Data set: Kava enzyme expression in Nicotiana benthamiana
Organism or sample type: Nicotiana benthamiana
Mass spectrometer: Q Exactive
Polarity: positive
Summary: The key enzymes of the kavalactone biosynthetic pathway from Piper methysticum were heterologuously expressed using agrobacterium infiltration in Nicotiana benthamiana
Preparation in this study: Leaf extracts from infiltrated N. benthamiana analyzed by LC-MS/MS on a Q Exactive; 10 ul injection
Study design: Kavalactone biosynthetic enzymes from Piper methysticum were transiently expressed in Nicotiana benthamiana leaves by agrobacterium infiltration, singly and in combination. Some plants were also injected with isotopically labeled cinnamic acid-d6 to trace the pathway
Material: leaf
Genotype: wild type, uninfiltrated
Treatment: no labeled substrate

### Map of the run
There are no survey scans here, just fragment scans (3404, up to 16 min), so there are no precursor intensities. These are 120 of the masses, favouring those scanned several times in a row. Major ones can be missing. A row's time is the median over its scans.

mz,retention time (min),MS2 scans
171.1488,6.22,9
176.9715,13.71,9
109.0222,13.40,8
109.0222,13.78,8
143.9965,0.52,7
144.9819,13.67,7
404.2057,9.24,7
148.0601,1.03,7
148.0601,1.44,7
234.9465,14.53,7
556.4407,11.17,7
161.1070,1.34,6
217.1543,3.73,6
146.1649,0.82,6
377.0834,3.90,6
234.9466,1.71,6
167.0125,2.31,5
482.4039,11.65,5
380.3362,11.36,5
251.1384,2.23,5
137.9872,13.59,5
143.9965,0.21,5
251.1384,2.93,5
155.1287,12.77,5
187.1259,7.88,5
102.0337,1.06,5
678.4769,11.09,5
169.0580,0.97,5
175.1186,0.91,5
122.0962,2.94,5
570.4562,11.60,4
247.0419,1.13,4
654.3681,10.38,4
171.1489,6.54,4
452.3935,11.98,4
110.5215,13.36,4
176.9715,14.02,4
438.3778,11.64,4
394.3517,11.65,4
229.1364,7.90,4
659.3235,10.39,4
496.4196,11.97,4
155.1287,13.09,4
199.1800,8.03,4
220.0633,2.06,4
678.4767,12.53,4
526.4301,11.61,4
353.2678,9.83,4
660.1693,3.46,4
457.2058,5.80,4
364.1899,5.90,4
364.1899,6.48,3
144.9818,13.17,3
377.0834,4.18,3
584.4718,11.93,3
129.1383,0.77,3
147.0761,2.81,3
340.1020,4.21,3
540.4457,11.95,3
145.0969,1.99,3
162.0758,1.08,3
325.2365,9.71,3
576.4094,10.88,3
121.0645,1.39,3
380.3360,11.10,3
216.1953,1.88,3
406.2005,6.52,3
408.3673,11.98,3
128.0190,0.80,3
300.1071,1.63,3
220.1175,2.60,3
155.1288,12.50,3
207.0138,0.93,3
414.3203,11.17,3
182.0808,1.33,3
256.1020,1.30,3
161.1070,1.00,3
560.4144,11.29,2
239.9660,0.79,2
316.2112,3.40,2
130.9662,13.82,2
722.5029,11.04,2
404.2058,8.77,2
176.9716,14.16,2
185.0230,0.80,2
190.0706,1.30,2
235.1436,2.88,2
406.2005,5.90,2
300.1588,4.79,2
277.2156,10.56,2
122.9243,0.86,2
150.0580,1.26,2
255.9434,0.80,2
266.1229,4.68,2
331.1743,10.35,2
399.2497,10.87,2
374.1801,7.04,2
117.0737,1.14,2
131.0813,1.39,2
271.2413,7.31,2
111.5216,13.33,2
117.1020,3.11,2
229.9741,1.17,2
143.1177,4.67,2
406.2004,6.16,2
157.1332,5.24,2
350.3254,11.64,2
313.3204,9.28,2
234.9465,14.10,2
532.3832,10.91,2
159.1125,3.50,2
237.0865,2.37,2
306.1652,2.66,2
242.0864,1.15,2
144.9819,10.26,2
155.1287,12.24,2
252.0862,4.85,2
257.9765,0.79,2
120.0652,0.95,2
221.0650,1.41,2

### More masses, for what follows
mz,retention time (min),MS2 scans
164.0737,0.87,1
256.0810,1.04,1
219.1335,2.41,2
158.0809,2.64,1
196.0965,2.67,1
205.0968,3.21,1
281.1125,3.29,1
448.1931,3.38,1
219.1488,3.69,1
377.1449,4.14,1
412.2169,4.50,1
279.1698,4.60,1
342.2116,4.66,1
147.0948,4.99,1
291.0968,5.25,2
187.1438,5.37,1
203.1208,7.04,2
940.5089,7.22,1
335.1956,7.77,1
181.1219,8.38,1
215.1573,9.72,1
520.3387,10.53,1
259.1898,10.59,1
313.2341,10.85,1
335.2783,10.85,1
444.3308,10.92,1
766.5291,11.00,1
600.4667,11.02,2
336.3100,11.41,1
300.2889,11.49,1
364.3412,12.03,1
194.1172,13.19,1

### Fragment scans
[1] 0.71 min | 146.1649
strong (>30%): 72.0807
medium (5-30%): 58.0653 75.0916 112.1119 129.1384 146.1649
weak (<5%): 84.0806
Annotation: Assigned ions: 129.1384 C7H17N2+, 72.0807 C4H10N+. spermidine, C7H19N3, [M+H]+, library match (level 2). SMILES NCCCCNCCCN

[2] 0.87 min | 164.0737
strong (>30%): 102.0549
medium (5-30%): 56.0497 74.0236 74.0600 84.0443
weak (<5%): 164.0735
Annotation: Fragment formulas: 102.0549 C4H8NO2+, 56.0497 C3H6N+. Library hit: S-methylmethionine; C6H14NO2S; [M]+; C[S+](C)CCC(N)C(=O)O.

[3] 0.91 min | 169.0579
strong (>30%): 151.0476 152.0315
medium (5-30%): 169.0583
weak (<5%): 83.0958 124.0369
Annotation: Fragment formulas: 152.0315 C5H7NNaO3+, 151.0476 C5H8N2NaO2+, 124.0369 C4H7NNaO2+. Glutamine, NC(=O)CCC(N)C(=O)O; C5H10N2O3, [M+Na]+. No standard was run. Likely class: Carboxylic acids and derivatives.
Chance of each structure for C5H10N2O3 [M+Na]+: 0.94 Glutamine, NC(=O)CCC(N)C(=O)O | 0.06 none of these

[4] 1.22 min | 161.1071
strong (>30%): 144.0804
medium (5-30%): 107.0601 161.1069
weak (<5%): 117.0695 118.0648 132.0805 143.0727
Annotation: Losses: H3N (ammonia) to 144.0804. [M+H]+, C10H12N2, C1=CCC(c2cccnc2)NC1, Anatabine [level 2]. Compound class: Organonitrogen compounds.

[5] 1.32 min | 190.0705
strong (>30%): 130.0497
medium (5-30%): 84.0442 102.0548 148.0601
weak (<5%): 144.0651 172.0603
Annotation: The precursor loses H2O (water) to 172.0603, CH2O2 (formic acid (or H2O + CO)) to 144.0651, C2H4O2 (acetic acid) to 130.0497. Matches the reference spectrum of N-acetyl-dl-glutamic acid. Formula C7H11NO5, ion [M+H]+, structure CC(O)=NC(CCC(=O)O)C(=O)O. Compound class: Organic acids and derivatives / Carboxylic acids and derivatives.

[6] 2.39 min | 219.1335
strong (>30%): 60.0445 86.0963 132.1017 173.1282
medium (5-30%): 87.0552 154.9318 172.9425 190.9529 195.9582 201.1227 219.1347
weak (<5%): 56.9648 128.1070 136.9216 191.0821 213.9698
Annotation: Losses: H2O (water) to 201.1227, CH2O2 (formic acid (or H2O + CO)) to 173.1282, C3H5NO2 (a serine residue) to 132.1017. Marker ions: 86.0963 leucine/isoleucine immonium. C9H18N2O4, seen as [M+H]+. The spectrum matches Serylleucine, CC(C)CC(NC(=O)C(N)CO)C(=O)O (MSI level 2). Isomers are not excluded. Belongs to Organic acids and derivatives > Carboxylic acids and derivatives.

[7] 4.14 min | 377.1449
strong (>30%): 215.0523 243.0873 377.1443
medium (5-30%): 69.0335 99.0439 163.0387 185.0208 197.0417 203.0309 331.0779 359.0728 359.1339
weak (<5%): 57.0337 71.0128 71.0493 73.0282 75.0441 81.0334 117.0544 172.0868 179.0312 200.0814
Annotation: Peaks explained: 243.0873 C12H11N4O2+, 163.0387 C9H7O3+, 99.0439 C5H7O2+, 69.0335 C4H5O+. Likely Riboflavin, Cc1cc2nc3c(=O)[nH]c(=O)nc-3n(CC(O)C(O)C(O)CO)c2cc1C (C17H20N4O6, [M+H]+). Likely class: Pteridines and derivatives.
Chance of each structure for C17H20N4O6 [M+H]+: 0.71 Riboflavin, Cc1cc2nc3c(=O)[nH]c(=O)nc-3n(CC(O)C(O)C(O)CO)c2cc1C | 0.08 Cc1cccc2c1nc1c(=O)n(C)c(=O)nc-1n2CC(O)C(O)C(O)CO | 0.08 Cc1cc2nc3[nH]c(=O)n(CC(O)C(O)C(O)CO)c(=O)c3nc2cc1C | 0.07 Cc1cc2nc(-c3nnco3)c(=O)n(CC(O)C(O)C(O)CO)c2cc1C | 0.06 none of these

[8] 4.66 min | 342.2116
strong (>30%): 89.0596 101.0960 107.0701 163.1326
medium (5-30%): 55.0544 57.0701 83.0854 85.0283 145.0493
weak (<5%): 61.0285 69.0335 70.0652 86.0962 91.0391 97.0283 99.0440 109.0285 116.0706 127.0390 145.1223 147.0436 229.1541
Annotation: Peaks explained: 163.1326 C8H19O3+, 107.0701 C4H11O3+, 101.0960 C6H13O+, 89.0596 C4H9O2+, 85.0283 C4H5O2+, 83.0854 C6H11+. Likely CCCCOCCOCCOC1OC(CO)C(O)C(O)C1O or a close isomer (C14H28O8, [M+NH4]+). Likely class: Organooxygen compounds.

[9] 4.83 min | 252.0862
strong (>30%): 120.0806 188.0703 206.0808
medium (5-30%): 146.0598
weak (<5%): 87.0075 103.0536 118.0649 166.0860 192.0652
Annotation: Precursor loses CH2O2 to 206.0808, CH2O2 + H2O to 188.0703. Assigned ions: 206.0808 C11H12NO3+, 120.0806 C8H10N+. Likely n-carboxyacetyl-d-phenylalanine, O=C(O)CC(=O)NC(Cc1ccccc1)C(=O)O (C12H13NO5, [M+H]+). Likely class: Carboxylic acids and derivatives.
Chance of each structure for C12H13NO5 [M+H]+: 0.75 n-carboxyacetyl-d-phenylalanine, O=C(O)CC(=O)NC(Cc1ccccc1)C(=O)O | 0.25 none of these

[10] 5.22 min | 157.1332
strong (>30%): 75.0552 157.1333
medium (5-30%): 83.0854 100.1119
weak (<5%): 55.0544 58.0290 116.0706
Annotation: Peaks explained: 83.0854 C6H11+, 75.0552 C2H7N2O+. [M+H]+ of C8H16N2O; best candidate, uncertain: 1-cyclohexyl-3-methylurea, CNC(=O)NC1CCCCC1.
Chance of each structure for C8H16N2O [M+H]+: 0.61 1-cyclohexyl-3-methylurea, CNC(=O)NC1CCCCC1 | 0.39 none of these

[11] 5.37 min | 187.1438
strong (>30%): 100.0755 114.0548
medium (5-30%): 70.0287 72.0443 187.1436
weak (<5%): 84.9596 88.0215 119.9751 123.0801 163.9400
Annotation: Assigned ions: 114.0548 C5H8NO2+, 100.0755 C5H10NO+, 72.0443 C3H6NO+, 70.0287 C3H4NO+. Likely N,N-diethylmorpholine-4-carboxamide, CCN(CC)C(=O)N1CCOCC1 (C9H18N2O2, [M+H]+). Likely class: Oxazinanes.
Chance of each structure for C9H18N2O2 [M+H]+: 0.77 N,N-diethylmorpholine-4-carboxamide, CCN(CC)C(=O)N1CCOCC1 | 0.23 none of these

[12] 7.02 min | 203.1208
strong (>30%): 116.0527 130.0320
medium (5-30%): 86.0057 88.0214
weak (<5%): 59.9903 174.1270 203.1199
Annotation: Peaks explained: 130.0320 C5H8NOS+, 116.0527 C5H10NS+, 88.0214 C3H6NS+, 86.0057 C3H4NS+. Likely N,N-diethylmorpholine-4-carbothioamide, CCN(CC)C(=S)N1CCOCC1 (C9H18N2OS, [M+H]+). Likely class: Oxazinanes.
Chance of each structure for C9H18N2OS [M+H]+: 0.72 N,N-diethylmorpholine-4-carbothioamide, CCN(CC)C(=S)N1CCOCC1 | 0.28 none of these

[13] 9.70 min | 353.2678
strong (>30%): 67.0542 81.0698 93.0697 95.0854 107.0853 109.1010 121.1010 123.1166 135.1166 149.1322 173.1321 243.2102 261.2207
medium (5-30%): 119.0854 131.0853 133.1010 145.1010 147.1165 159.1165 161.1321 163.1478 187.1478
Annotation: Assigned product ions: 261.2207 C18H29O+, 81.0698 C6H9+. Lipid MG 18:3 (C21H36O4, [M+H]+); chains and positions are not fixed.

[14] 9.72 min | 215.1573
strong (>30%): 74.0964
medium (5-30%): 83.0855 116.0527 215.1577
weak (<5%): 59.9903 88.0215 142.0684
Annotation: Fragment formulas: 116.0527 C5H10NS+, 88.0215 C3H6NS+, 83.0855 C6H11+, 74.0964 C4H12N+. Likely 3-cyclohexyl-1,1-diethylthiourea, CCN(CC)C(=S)NC1CCCCC1 (C11H22N2S, [M+H]+). Likely class: Thioureas.
Chance of each structure for C11H22N2S [M+H]+: 0.77 3-cyclohexyl-1,1-diethylthiourea, CCN(CC)C(=S)NC1CCCCC1 | 0.23 none of these

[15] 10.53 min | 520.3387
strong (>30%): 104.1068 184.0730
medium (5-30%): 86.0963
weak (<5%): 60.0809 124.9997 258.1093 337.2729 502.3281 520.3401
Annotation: Fragment formulas: 184.0730 C5H15NO4P+, 104.1068 C5H14NO+, 86.0963 C5H12N+. Fragments are those of a lysophosphatidylcholine. Mass fits LPC 18:2, C26H50NO7P, as [M+H]+. Double-bond position and branching are not determined.

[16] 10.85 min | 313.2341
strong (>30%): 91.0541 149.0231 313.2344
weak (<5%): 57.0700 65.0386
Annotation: Tentatively 2-[2-(2-decoxyethoxy)ethoxy]ethanol, CCCCCCCCCCOCCOCCOCCO or a related isomer (C16H34O4, [M+Na]+). Likely class: Organooxygen compounds. This ion alone may not settle the call.

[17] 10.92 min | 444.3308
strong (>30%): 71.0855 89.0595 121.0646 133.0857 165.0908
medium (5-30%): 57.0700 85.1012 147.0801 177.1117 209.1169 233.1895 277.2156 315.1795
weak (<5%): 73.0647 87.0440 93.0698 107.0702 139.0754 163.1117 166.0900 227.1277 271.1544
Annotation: Likely CC(C)(C)CC(C)(C)c1ccc(OCCOCCOCCOCCOCCO)cc1 (C24H42O6, [M+NH4]+). Likely class: Benzene and substituted derivatives.
Chance of each structure for C24H42O6 [M+NH4]+: 0.75 CC(C)(C)CC(C)(C)c1ccc(OCCOCCOCCOCCOCCO)cc1 | 0.25 none of these

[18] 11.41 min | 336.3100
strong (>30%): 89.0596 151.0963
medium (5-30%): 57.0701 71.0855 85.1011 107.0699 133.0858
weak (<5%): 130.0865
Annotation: Peaks explained: 151.0963 C6H15O4+, 85.1011 C6H13+, 71.0855 C5H11+, 57.0701 C4H9+. Likely Triethylene Glycol Monododecyl Ether, CCCCCCCCCCCCOCCOCCOCCO or a close isomer (C18H38O4, [M+NH4]+). Likely class: Organooxygen compounds.

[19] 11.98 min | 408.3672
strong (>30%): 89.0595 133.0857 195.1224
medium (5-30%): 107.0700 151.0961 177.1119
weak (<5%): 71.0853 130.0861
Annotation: Assigned product ions: 195.1224 C8H19O5+, 151.0961 C6H15O4+, 107.0700 C4H11O3+. Tentatively 2-[2-[2-(2-tetradecoxyethoxy)ethoxy]ethoxy]ethanol, CCCCCCCCCCCCCCOCCOCCOCCOCCO or a related isomer (C22H46O5, [M+NH4]+). Likely class: Organooxygen compounds.

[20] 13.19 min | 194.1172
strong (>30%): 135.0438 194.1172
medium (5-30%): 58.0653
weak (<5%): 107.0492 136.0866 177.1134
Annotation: Precursor loses C3H9N to 135.0438. Fragment formulas: 135.0438 C8H7O2+, 107.0492 C7H7O+, 58.0653 C3H8N+. [M]+ of C11H16NO2; best candidate, uncertain: (4-carboxyphenyl)methyl-trimethylazanium, C[N+](C)(C)Cc1ccc(C(=O)O)cc1.
Chance of each structure for C11H16NO2 [M]+: 0.58 (4-carboxyphenyl)methyl-trimethylazanium, C[N+](C)(C)Cc1ccc(C(=O)O)cc1 | 0.06 (3-carboxyphenyl)methyl-trimethylazanium, C[N+](C)(C)Cc1cccc(C(=O)O)c1 | 0.36 none of these

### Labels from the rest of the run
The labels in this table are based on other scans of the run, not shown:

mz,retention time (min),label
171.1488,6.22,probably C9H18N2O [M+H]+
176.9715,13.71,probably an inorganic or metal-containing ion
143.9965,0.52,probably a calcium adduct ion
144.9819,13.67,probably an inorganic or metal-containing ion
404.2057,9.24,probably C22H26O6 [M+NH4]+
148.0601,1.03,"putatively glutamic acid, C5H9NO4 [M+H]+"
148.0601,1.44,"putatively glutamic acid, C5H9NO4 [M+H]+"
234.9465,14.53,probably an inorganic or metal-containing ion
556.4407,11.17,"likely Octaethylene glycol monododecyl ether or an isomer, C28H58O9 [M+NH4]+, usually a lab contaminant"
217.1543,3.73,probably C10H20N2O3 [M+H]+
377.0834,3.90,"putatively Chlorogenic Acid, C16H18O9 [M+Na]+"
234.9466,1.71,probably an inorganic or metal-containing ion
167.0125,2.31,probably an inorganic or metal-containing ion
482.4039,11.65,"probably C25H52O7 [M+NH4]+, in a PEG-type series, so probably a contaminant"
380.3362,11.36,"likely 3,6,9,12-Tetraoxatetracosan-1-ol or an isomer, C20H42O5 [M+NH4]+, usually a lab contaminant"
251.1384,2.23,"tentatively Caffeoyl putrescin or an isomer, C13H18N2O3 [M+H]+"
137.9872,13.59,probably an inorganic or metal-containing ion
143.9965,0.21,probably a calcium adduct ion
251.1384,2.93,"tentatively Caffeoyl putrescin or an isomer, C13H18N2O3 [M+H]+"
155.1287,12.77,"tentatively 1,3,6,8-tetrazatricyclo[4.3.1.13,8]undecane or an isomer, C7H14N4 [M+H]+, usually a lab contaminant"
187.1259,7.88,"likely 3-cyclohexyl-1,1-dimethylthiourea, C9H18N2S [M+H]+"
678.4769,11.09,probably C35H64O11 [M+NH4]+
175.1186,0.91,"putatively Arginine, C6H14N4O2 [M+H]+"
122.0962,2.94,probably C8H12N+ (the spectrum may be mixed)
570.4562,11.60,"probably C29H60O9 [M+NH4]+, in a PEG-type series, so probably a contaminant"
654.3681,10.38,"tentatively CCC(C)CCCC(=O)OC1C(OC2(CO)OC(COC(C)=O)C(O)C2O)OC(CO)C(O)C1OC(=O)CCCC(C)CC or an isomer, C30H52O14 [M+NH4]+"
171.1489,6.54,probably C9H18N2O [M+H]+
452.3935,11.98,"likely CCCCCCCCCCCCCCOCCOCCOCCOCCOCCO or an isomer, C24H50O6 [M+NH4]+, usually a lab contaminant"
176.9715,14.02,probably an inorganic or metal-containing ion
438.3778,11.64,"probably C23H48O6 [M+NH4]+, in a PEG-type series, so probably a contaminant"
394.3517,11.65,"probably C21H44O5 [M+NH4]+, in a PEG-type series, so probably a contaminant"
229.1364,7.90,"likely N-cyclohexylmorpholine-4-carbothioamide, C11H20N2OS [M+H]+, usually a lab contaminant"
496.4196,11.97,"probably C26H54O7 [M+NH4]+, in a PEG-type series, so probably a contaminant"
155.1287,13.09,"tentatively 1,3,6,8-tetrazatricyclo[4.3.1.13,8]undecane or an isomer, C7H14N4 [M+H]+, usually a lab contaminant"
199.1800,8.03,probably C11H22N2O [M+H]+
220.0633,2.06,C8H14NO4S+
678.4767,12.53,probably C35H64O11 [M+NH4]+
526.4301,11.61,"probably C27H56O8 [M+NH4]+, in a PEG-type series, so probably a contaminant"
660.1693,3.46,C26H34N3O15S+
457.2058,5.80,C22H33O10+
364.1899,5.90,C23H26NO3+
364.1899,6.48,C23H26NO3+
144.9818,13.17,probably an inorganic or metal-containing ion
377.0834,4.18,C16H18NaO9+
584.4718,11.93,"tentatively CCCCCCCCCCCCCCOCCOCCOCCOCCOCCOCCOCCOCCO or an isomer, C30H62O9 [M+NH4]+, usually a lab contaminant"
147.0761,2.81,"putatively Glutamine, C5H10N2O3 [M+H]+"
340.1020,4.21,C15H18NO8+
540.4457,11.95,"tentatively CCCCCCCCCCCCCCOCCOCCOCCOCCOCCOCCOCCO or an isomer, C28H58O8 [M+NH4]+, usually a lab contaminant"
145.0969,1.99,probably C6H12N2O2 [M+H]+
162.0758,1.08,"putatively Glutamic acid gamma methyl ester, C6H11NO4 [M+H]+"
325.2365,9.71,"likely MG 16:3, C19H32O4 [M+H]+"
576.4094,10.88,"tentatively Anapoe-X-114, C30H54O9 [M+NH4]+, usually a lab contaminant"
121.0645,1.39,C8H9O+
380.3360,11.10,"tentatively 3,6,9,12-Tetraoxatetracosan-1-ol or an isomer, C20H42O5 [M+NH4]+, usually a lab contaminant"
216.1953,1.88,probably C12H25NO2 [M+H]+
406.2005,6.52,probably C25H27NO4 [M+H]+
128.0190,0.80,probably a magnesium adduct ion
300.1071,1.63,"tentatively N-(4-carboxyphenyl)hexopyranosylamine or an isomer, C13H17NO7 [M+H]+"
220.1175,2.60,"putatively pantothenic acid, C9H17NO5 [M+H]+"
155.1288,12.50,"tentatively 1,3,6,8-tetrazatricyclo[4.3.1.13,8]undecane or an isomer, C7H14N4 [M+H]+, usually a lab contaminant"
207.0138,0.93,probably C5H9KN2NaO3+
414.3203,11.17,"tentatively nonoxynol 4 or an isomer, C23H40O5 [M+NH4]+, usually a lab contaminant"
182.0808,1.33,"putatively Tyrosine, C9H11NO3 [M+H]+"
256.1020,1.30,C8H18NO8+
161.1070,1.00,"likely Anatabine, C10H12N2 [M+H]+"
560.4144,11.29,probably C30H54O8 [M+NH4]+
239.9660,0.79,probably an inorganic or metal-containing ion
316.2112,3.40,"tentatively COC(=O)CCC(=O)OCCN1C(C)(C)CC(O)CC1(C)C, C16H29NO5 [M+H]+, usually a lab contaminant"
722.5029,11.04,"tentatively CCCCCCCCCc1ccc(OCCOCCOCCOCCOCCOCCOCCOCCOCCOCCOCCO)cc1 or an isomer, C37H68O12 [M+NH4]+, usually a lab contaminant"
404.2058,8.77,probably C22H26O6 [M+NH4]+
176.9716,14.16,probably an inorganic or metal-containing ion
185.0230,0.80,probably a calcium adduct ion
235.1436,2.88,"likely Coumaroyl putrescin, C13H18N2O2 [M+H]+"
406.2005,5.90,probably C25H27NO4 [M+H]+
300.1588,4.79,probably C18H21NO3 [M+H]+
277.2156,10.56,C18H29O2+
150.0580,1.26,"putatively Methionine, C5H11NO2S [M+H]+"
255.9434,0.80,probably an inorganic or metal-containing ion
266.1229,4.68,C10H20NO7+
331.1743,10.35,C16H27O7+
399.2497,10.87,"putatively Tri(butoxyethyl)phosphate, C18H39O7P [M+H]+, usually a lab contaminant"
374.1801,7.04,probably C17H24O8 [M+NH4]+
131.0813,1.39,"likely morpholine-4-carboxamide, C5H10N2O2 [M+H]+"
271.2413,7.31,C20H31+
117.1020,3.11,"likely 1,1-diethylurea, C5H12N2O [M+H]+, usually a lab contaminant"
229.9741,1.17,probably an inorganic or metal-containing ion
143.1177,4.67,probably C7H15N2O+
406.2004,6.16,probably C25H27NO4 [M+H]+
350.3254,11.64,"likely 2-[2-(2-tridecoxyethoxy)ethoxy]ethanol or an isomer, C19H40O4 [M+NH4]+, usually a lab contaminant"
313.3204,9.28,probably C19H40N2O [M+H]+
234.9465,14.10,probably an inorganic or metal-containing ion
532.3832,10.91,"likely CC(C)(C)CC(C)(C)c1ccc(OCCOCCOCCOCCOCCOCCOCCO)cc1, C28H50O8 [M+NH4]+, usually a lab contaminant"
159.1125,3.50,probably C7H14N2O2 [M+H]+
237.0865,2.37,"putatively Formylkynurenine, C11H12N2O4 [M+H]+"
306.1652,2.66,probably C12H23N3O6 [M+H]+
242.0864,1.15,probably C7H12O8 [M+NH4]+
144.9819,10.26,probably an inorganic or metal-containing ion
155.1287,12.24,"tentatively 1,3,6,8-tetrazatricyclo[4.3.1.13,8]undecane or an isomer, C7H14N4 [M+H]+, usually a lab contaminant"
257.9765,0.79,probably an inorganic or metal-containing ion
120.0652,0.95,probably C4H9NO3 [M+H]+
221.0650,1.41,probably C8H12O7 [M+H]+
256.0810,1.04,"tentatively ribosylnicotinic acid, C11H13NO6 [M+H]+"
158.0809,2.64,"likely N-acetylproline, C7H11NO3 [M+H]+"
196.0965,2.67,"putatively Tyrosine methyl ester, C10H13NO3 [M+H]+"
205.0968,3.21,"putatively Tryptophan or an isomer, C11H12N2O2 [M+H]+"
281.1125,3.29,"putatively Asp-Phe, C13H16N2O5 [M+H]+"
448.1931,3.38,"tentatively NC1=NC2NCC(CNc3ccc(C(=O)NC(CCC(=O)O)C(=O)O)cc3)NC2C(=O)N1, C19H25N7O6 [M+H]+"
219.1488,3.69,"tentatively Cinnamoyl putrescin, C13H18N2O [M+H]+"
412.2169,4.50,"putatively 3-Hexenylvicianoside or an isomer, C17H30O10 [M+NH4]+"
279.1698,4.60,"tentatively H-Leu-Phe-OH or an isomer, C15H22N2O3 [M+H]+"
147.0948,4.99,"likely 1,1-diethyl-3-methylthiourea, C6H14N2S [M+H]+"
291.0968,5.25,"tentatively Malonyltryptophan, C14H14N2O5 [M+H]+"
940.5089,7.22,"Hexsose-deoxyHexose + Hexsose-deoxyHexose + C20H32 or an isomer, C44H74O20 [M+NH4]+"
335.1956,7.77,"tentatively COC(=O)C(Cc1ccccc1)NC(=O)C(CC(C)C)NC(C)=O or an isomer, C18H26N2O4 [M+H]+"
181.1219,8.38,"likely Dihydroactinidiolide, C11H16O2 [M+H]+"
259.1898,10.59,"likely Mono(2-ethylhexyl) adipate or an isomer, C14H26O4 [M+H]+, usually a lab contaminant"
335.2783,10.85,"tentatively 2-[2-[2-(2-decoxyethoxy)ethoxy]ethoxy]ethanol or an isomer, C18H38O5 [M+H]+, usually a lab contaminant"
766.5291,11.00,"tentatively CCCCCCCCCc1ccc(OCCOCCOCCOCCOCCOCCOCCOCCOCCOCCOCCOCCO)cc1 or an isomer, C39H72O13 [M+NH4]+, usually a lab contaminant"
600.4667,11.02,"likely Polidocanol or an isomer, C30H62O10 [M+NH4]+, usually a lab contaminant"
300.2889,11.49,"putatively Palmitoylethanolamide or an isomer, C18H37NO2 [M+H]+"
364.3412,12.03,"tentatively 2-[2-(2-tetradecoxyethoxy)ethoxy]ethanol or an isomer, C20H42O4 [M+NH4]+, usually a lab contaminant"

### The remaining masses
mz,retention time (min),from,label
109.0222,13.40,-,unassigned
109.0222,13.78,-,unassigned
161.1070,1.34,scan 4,"putatively Anatabine, C10H12N2 [M+H]+"
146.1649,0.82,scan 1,"putatively spermidine, C7H19N3 [M+H]+"
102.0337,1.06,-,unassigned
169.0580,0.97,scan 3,"Glutamine, C5H10N2O3 [M+Na]+"
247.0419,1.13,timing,probably [M+Na]+ of the molecule that gives 242.0864 (C7H12O8)
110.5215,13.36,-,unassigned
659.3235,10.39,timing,probably [M+Na]+ of the molecule that gives 654.3681 (C30H52O14)
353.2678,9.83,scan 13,"MG 18:3, C21H36O4 [M+H]+"
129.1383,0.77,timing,probably [M+H-NH3]+ of the molecule that gives 146.1649 (putatively spermidine)
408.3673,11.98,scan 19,"tentatively 2-[2-[2-(2-tetradecoxyethoxy)ethoxy]ethoxy]ethanol or an isomer, C22H46O5 [M+NH4]+, usually a lab contaminant"
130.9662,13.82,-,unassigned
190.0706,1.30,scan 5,"putatively N-acetyl-dl-glutamic acid, C7H11NO5 [M+H]+"
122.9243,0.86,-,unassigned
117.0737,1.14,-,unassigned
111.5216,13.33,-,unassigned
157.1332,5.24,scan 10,"tentatively 1-cyclohexyl-3-methylurea, C8H16N2O [M+H]+, usually a lab contaminant"
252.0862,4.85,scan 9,"likely n-carboxyacetyl-d-phenylalanine, C12H13NO5 [M+H]+"
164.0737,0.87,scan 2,"putatively S-methylmethionine, C6H14NO2S [M]+"
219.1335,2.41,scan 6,"putatively Serylleucine or an isomer, C9H18N2O4 [M+H]+"
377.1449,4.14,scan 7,"likely Riboflavin, C17H20N4O6 [M+H]+"
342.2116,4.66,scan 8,"likely CCCCOCCOCCOC1OC(CO)C(O)C(O)C1O or an isomer, C14H28O8 [M+NH4]+, usually a lab contaminant"
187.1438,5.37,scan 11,"likely N,N-diethylmorpholine-4-carboxamide, C9H18N2O2 [M+H]+, usually a lab contaminant"
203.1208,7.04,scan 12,"likely N,N-diethylmorpholine-4-carbothioamide, C9H18N2OS [M+H]+, usually a lab contaminant"
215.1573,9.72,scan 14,"likely 3-cyclohexyl-1,1-diethylthiourea, C11H22N2S [M+H]+, usually a lab contaminant"
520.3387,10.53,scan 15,"LPC 18:2, C26H50NO7P [M+H]+"
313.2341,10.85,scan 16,"tentatively 2-[2-(2-decoxyethoxy)ethoxy]ethanol or an isomer, C16H34O4 [M+Na]+, usually a lab contaminant"
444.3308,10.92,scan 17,"likely CC(C)(C)CC(C)(C)c1ccc(OCCOCCOCCOCCOCCO)cc1, C24H42O6 [M+NH4]+, usually a lab contaminant"
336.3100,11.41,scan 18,"likely Triethylene Glycol Monododecyl Ether or an isomer, C18H38O4 [M+NH4]+, usually a lab contaminant"
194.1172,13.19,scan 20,"tentatively (4-carboxyphenyl)methyl-trimethylazanium, C11H16NO2 [M]+, usually a lab contaminant"

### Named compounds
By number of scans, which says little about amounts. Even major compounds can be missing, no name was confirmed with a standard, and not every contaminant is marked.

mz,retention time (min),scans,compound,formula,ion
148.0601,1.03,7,putatively glutamic acid,C5H9NO4,[M+H]+
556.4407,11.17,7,"likely Octaethylene glycol monododecyl ether or an isomer, usually a lab contaminant",C28H58O9,[M+NH4]+
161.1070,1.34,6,putatively Anatabine,C10H12N2,[M+H]+
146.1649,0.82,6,putatively spermidine,C7H19N3,[M+H]+
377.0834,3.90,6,putatively Chlorogenic Acid,C16H18O9,[M+Na]+
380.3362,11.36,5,"likely 3,6,9,12-Tetraoxatetracosan-1-ol or an isomer, usually a lab contaminant",C20H42O5,[M+NH4]+
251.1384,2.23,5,tentatively Caffeoyl putrescin or an isomer,C13H18N2O3,[M+H]+
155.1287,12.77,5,"tentatively 1,3,6,8-tetrazatricyclo[4.3.1.13,8]undecane or an isomer, usually a lab contaminant",C7H14N4,[M+H]+
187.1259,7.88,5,"likely 3-cyclohexyl-1,1-dimethylthiourea",C9H18N2S,[M+H]+
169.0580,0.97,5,Glutamine,C5H10N2O3,[M+Na]+
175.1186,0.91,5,putatively Arginine,C6H14N4O2,[M+H]+
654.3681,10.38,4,tentatively CCC(C)CCCC(=O)OC1C(OC2(CO)OC(COC(C)=O)C(O)C2O)OC(CO)C(O)C1OC(=O)CCCC(C)CC or an isomer,C30H52O14,[M+NH4]+
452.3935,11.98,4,"likely CCCCCCCCCCCCCCOCCOCCOCCOCCOCCO or an isomer, usually a lab contaminant",C24H50O6,[M+NH4]+
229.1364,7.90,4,"likely N-cyclohexylmorpholine-4-carbothioamide, usually a lab contaminant",C11H20N2OS,[M+H]+
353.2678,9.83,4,MG 18:3,C21H36O4,[M+H]+
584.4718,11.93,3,"tentatively CCCCCCCCCCCCCCOCCOCCOCCOCCOCCOCCOCCOCCO or an isomer, usually a lab contaminant",C30H62O9,[M+NH4]+
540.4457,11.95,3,"tentatively CCCCCCCCCCCCCCOCCOCCOCCOCCOCCOCCOCCO or an isomer, usually a lab contaminant",C28H58O8,[M+NH4]+
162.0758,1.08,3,putatively Glutamic acid gamma methyl ester,C6H11NO4,[M+H]+
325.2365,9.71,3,likely MG 16:3,C19H32O4,[M+H]+
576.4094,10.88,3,"tentatively Anapoe-X-114, usually a lab contaminant",C30H54O9,[M+NH4]+
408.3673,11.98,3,"tentatively 2-[2-[2-(2-tetradecoxyethoxy)ethoxy]ethoxy]ethanol or an isomer, usually a lab contaminant",C22H46O5,[M+NH4]+
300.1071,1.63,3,tentatively N-(4-carboxyphenyl)hexopyranosylamine or an isomer,C13H17NO7,[M+H]+
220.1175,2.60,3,putatively pantothenic acid,C9H17NO5,[M+H]+
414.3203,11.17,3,"tentatively nonoxynol 4 or an isomer, usually a lab contaminant",C23H40O5,[M+NH4]+
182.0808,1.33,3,putatively Tyrosine,C9H11NO3,[M+H]+
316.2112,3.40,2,"tentatively COC(=O)CCC(=O)OCCN1C(C)(C)CC(O)CC1(C)C, usually a lab contaminant",C16H29NO5,[M+H]+
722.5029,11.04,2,"tentatively CCCCCCCCCc1ccc(OCCOCCOCCOCCOCCOCCOCCOCCOCCOCCOCCO)cc1 or an isomer, usually a lab contaminant",C37H68O12,[M+NH4]+
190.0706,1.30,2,putatively N-acetyl-dl-glutamic acid,C7H11NO5,[M+H]+
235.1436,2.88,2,likely Coumaroyl putrescin,C13H18N2O2,[M+H]+
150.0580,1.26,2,putatively Methionine,C5H11NO2S,[M+H]+
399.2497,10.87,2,"putatively Tri(butoxyethyl)phosphate, usually a lab contaminant",C18H39O7P,[M+H]+
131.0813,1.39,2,likely morpholine-4-carboxamide,C5H10N2O2,[M+H]+
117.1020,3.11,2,"likely 1,1-diethylurea, usually a lab contaminant",C5H12N2O,[M+H]+
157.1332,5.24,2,"tentatively 1-cyclohexyl-3-methylurea, usually a lab contaminant",C8H16N2O,[M+H]+
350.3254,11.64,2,"likely 2-[2-(2-tridecoxyethoxy)ethoxy]ethanol or an isomer, usually a lab contaminant",C19H40O4,[M+NH4]+
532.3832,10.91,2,"likely CC(C)(C)CC(C)(C)c1ccc(OCCOCCOCCOCCOCCOCCOCCO)cc1, usually a lab contaminant",C28H50O8,[M+NH4]+
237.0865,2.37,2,putatively Formylkynurenine,C11H12N2O4,[M+H]+
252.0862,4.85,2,likely n-carboxyacetyl-d-phenylalanine,C12H13NO5,[M+H]+
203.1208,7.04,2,"likely N,N-diethylmorpholine-4-carbothioamide, usually a lab contaminant",C9H18N2OS,[M+H]+
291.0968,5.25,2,tentatively Malonyltryptophan,C14H14N2O5,[M+H]+
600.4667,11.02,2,"likely Polidocanol or an isomer, usually a lab contaminant",C30H62O10,[M+NH4]+
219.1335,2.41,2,putatively Serylleucine or an isomer,C9H18N2O4,[M+H]+
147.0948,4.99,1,"likely 1,1-diethyl-3-methylthiourea",C6H14N2S,[M+H]+
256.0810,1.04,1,tentatively ribosylnicotinic acid,C11H13NO6,[M+H]+
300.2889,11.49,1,putatively Palmitoylethanolamide or an isomer,C18H37NO2,[M+H]+
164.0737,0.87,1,putatively S-methylmethionine,C6H14NO2S,[M]+
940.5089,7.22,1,Hexsose-deoxyHexose + Hexsose-deoxyHexose + C20H32 or an isomer,C44H74O20,[M+NH4]+
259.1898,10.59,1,"likely Mono(2-ethylhexyl) adipate or an isomer, usually a lab contaminant",C14H26O4,[M+H]+
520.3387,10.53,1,LPC 18:2,C26H50NO7P,[M+H]+
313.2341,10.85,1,"tentatively 2-[2-(2-decoxyethoxy)ethoxy]ethanol or an isomer, usually a lab contaminant",C16H34O4,[M+Na]+
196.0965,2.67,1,putatively Tyrosine methyl ester,C10H13NO3,[M+H]+
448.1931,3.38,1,tentatively NC1=NC2NCC(CNc3ccc(C(=O)NC(CCC(=O)O)C(=O)O)cc3)NC2C(=O)N1,C19H25N7O6,[M+H]+
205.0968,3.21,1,putatively Tryptophan or an isomer,C11H12N2O2,[M+H]+
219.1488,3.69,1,tentatively Cinnamoyl putrescin,C13H18N2O,[M+H]+
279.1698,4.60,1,tentatively H-Leu-Phe-OH or an isomer,C15H22N2O3,[M+H]+
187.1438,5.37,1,"likely N,N-diethylmorpholine-4-carboxamide, usually a lab contaminant",C9H18N2O2,[M+H]+
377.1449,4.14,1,likely Riboflavin,C17H20N4O6,[M+H]+
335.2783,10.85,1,"tentatively 2-[2-[2-(2-decoxyethoxy)ethoxy]ethoxy]ethanol or an isomer, usually a lab contaminant",C18H38O5,[M+H]+
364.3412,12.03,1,"tentatively 2-[2-(2-tetradecoxyethoxy)ethoxy]ethanol or an isomer, usually a lab contaminant",C20H42O4,[M+NH4]+
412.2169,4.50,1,putatively 3-Hexenylvicianoside or an isomer,C17H30O10,[M+NH4]+
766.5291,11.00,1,"tentatively CCCCCCCCCc1ccc(OCCOCCOCCOCCOCCOCCOCCOCCOCCOCCOCCOCCO)cc1 or an isomer, usually a lab contaminant",C39H72O13,[M+NH4]+
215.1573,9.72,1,"likely 3-cyclohexyl-1,1-diethylthiourea, usually a lab contaminant",C11H22N2S,[M+H]+
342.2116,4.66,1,"likely CCCCOCCOCCOC1OC(CO)C(O)C(O)C1O or an isomer, usually a lab contaminant",C14H28O8,[M+NH4]+
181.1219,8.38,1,likely Dihydroactinidiolide,C11H16O2,[M+H]+
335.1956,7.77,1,tentatively COC(=O)C(Cc1ccccc1)NC(=O)C(CC(C)C)NC(C)=O or an isomer,C18H26N2O4,[M+H]+
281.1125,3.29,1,putatively Asp-Phe,C13H16N2O5,[M+H]+
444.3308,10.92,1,"likely CC(C)(C)CC(C)(C)c1ccc(OCCOCCOCCOCCOCCO)cc1, usually a lab contaminant",C24H42O6,[M+NH4]+
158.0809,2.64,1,likely N-acetylproline,C7H11NO3,[M+H]+
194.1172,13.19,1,"tentatively (4-carboxyphenyl)methyl-trimethylazanium, usually a lab contaminant",C11H16NO2,[M]+
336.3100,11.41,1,"likely Triethylene Glycol Monododecyl Ether or an isomer, usually a lab contaminant",C18H38O4,[M+NH4]+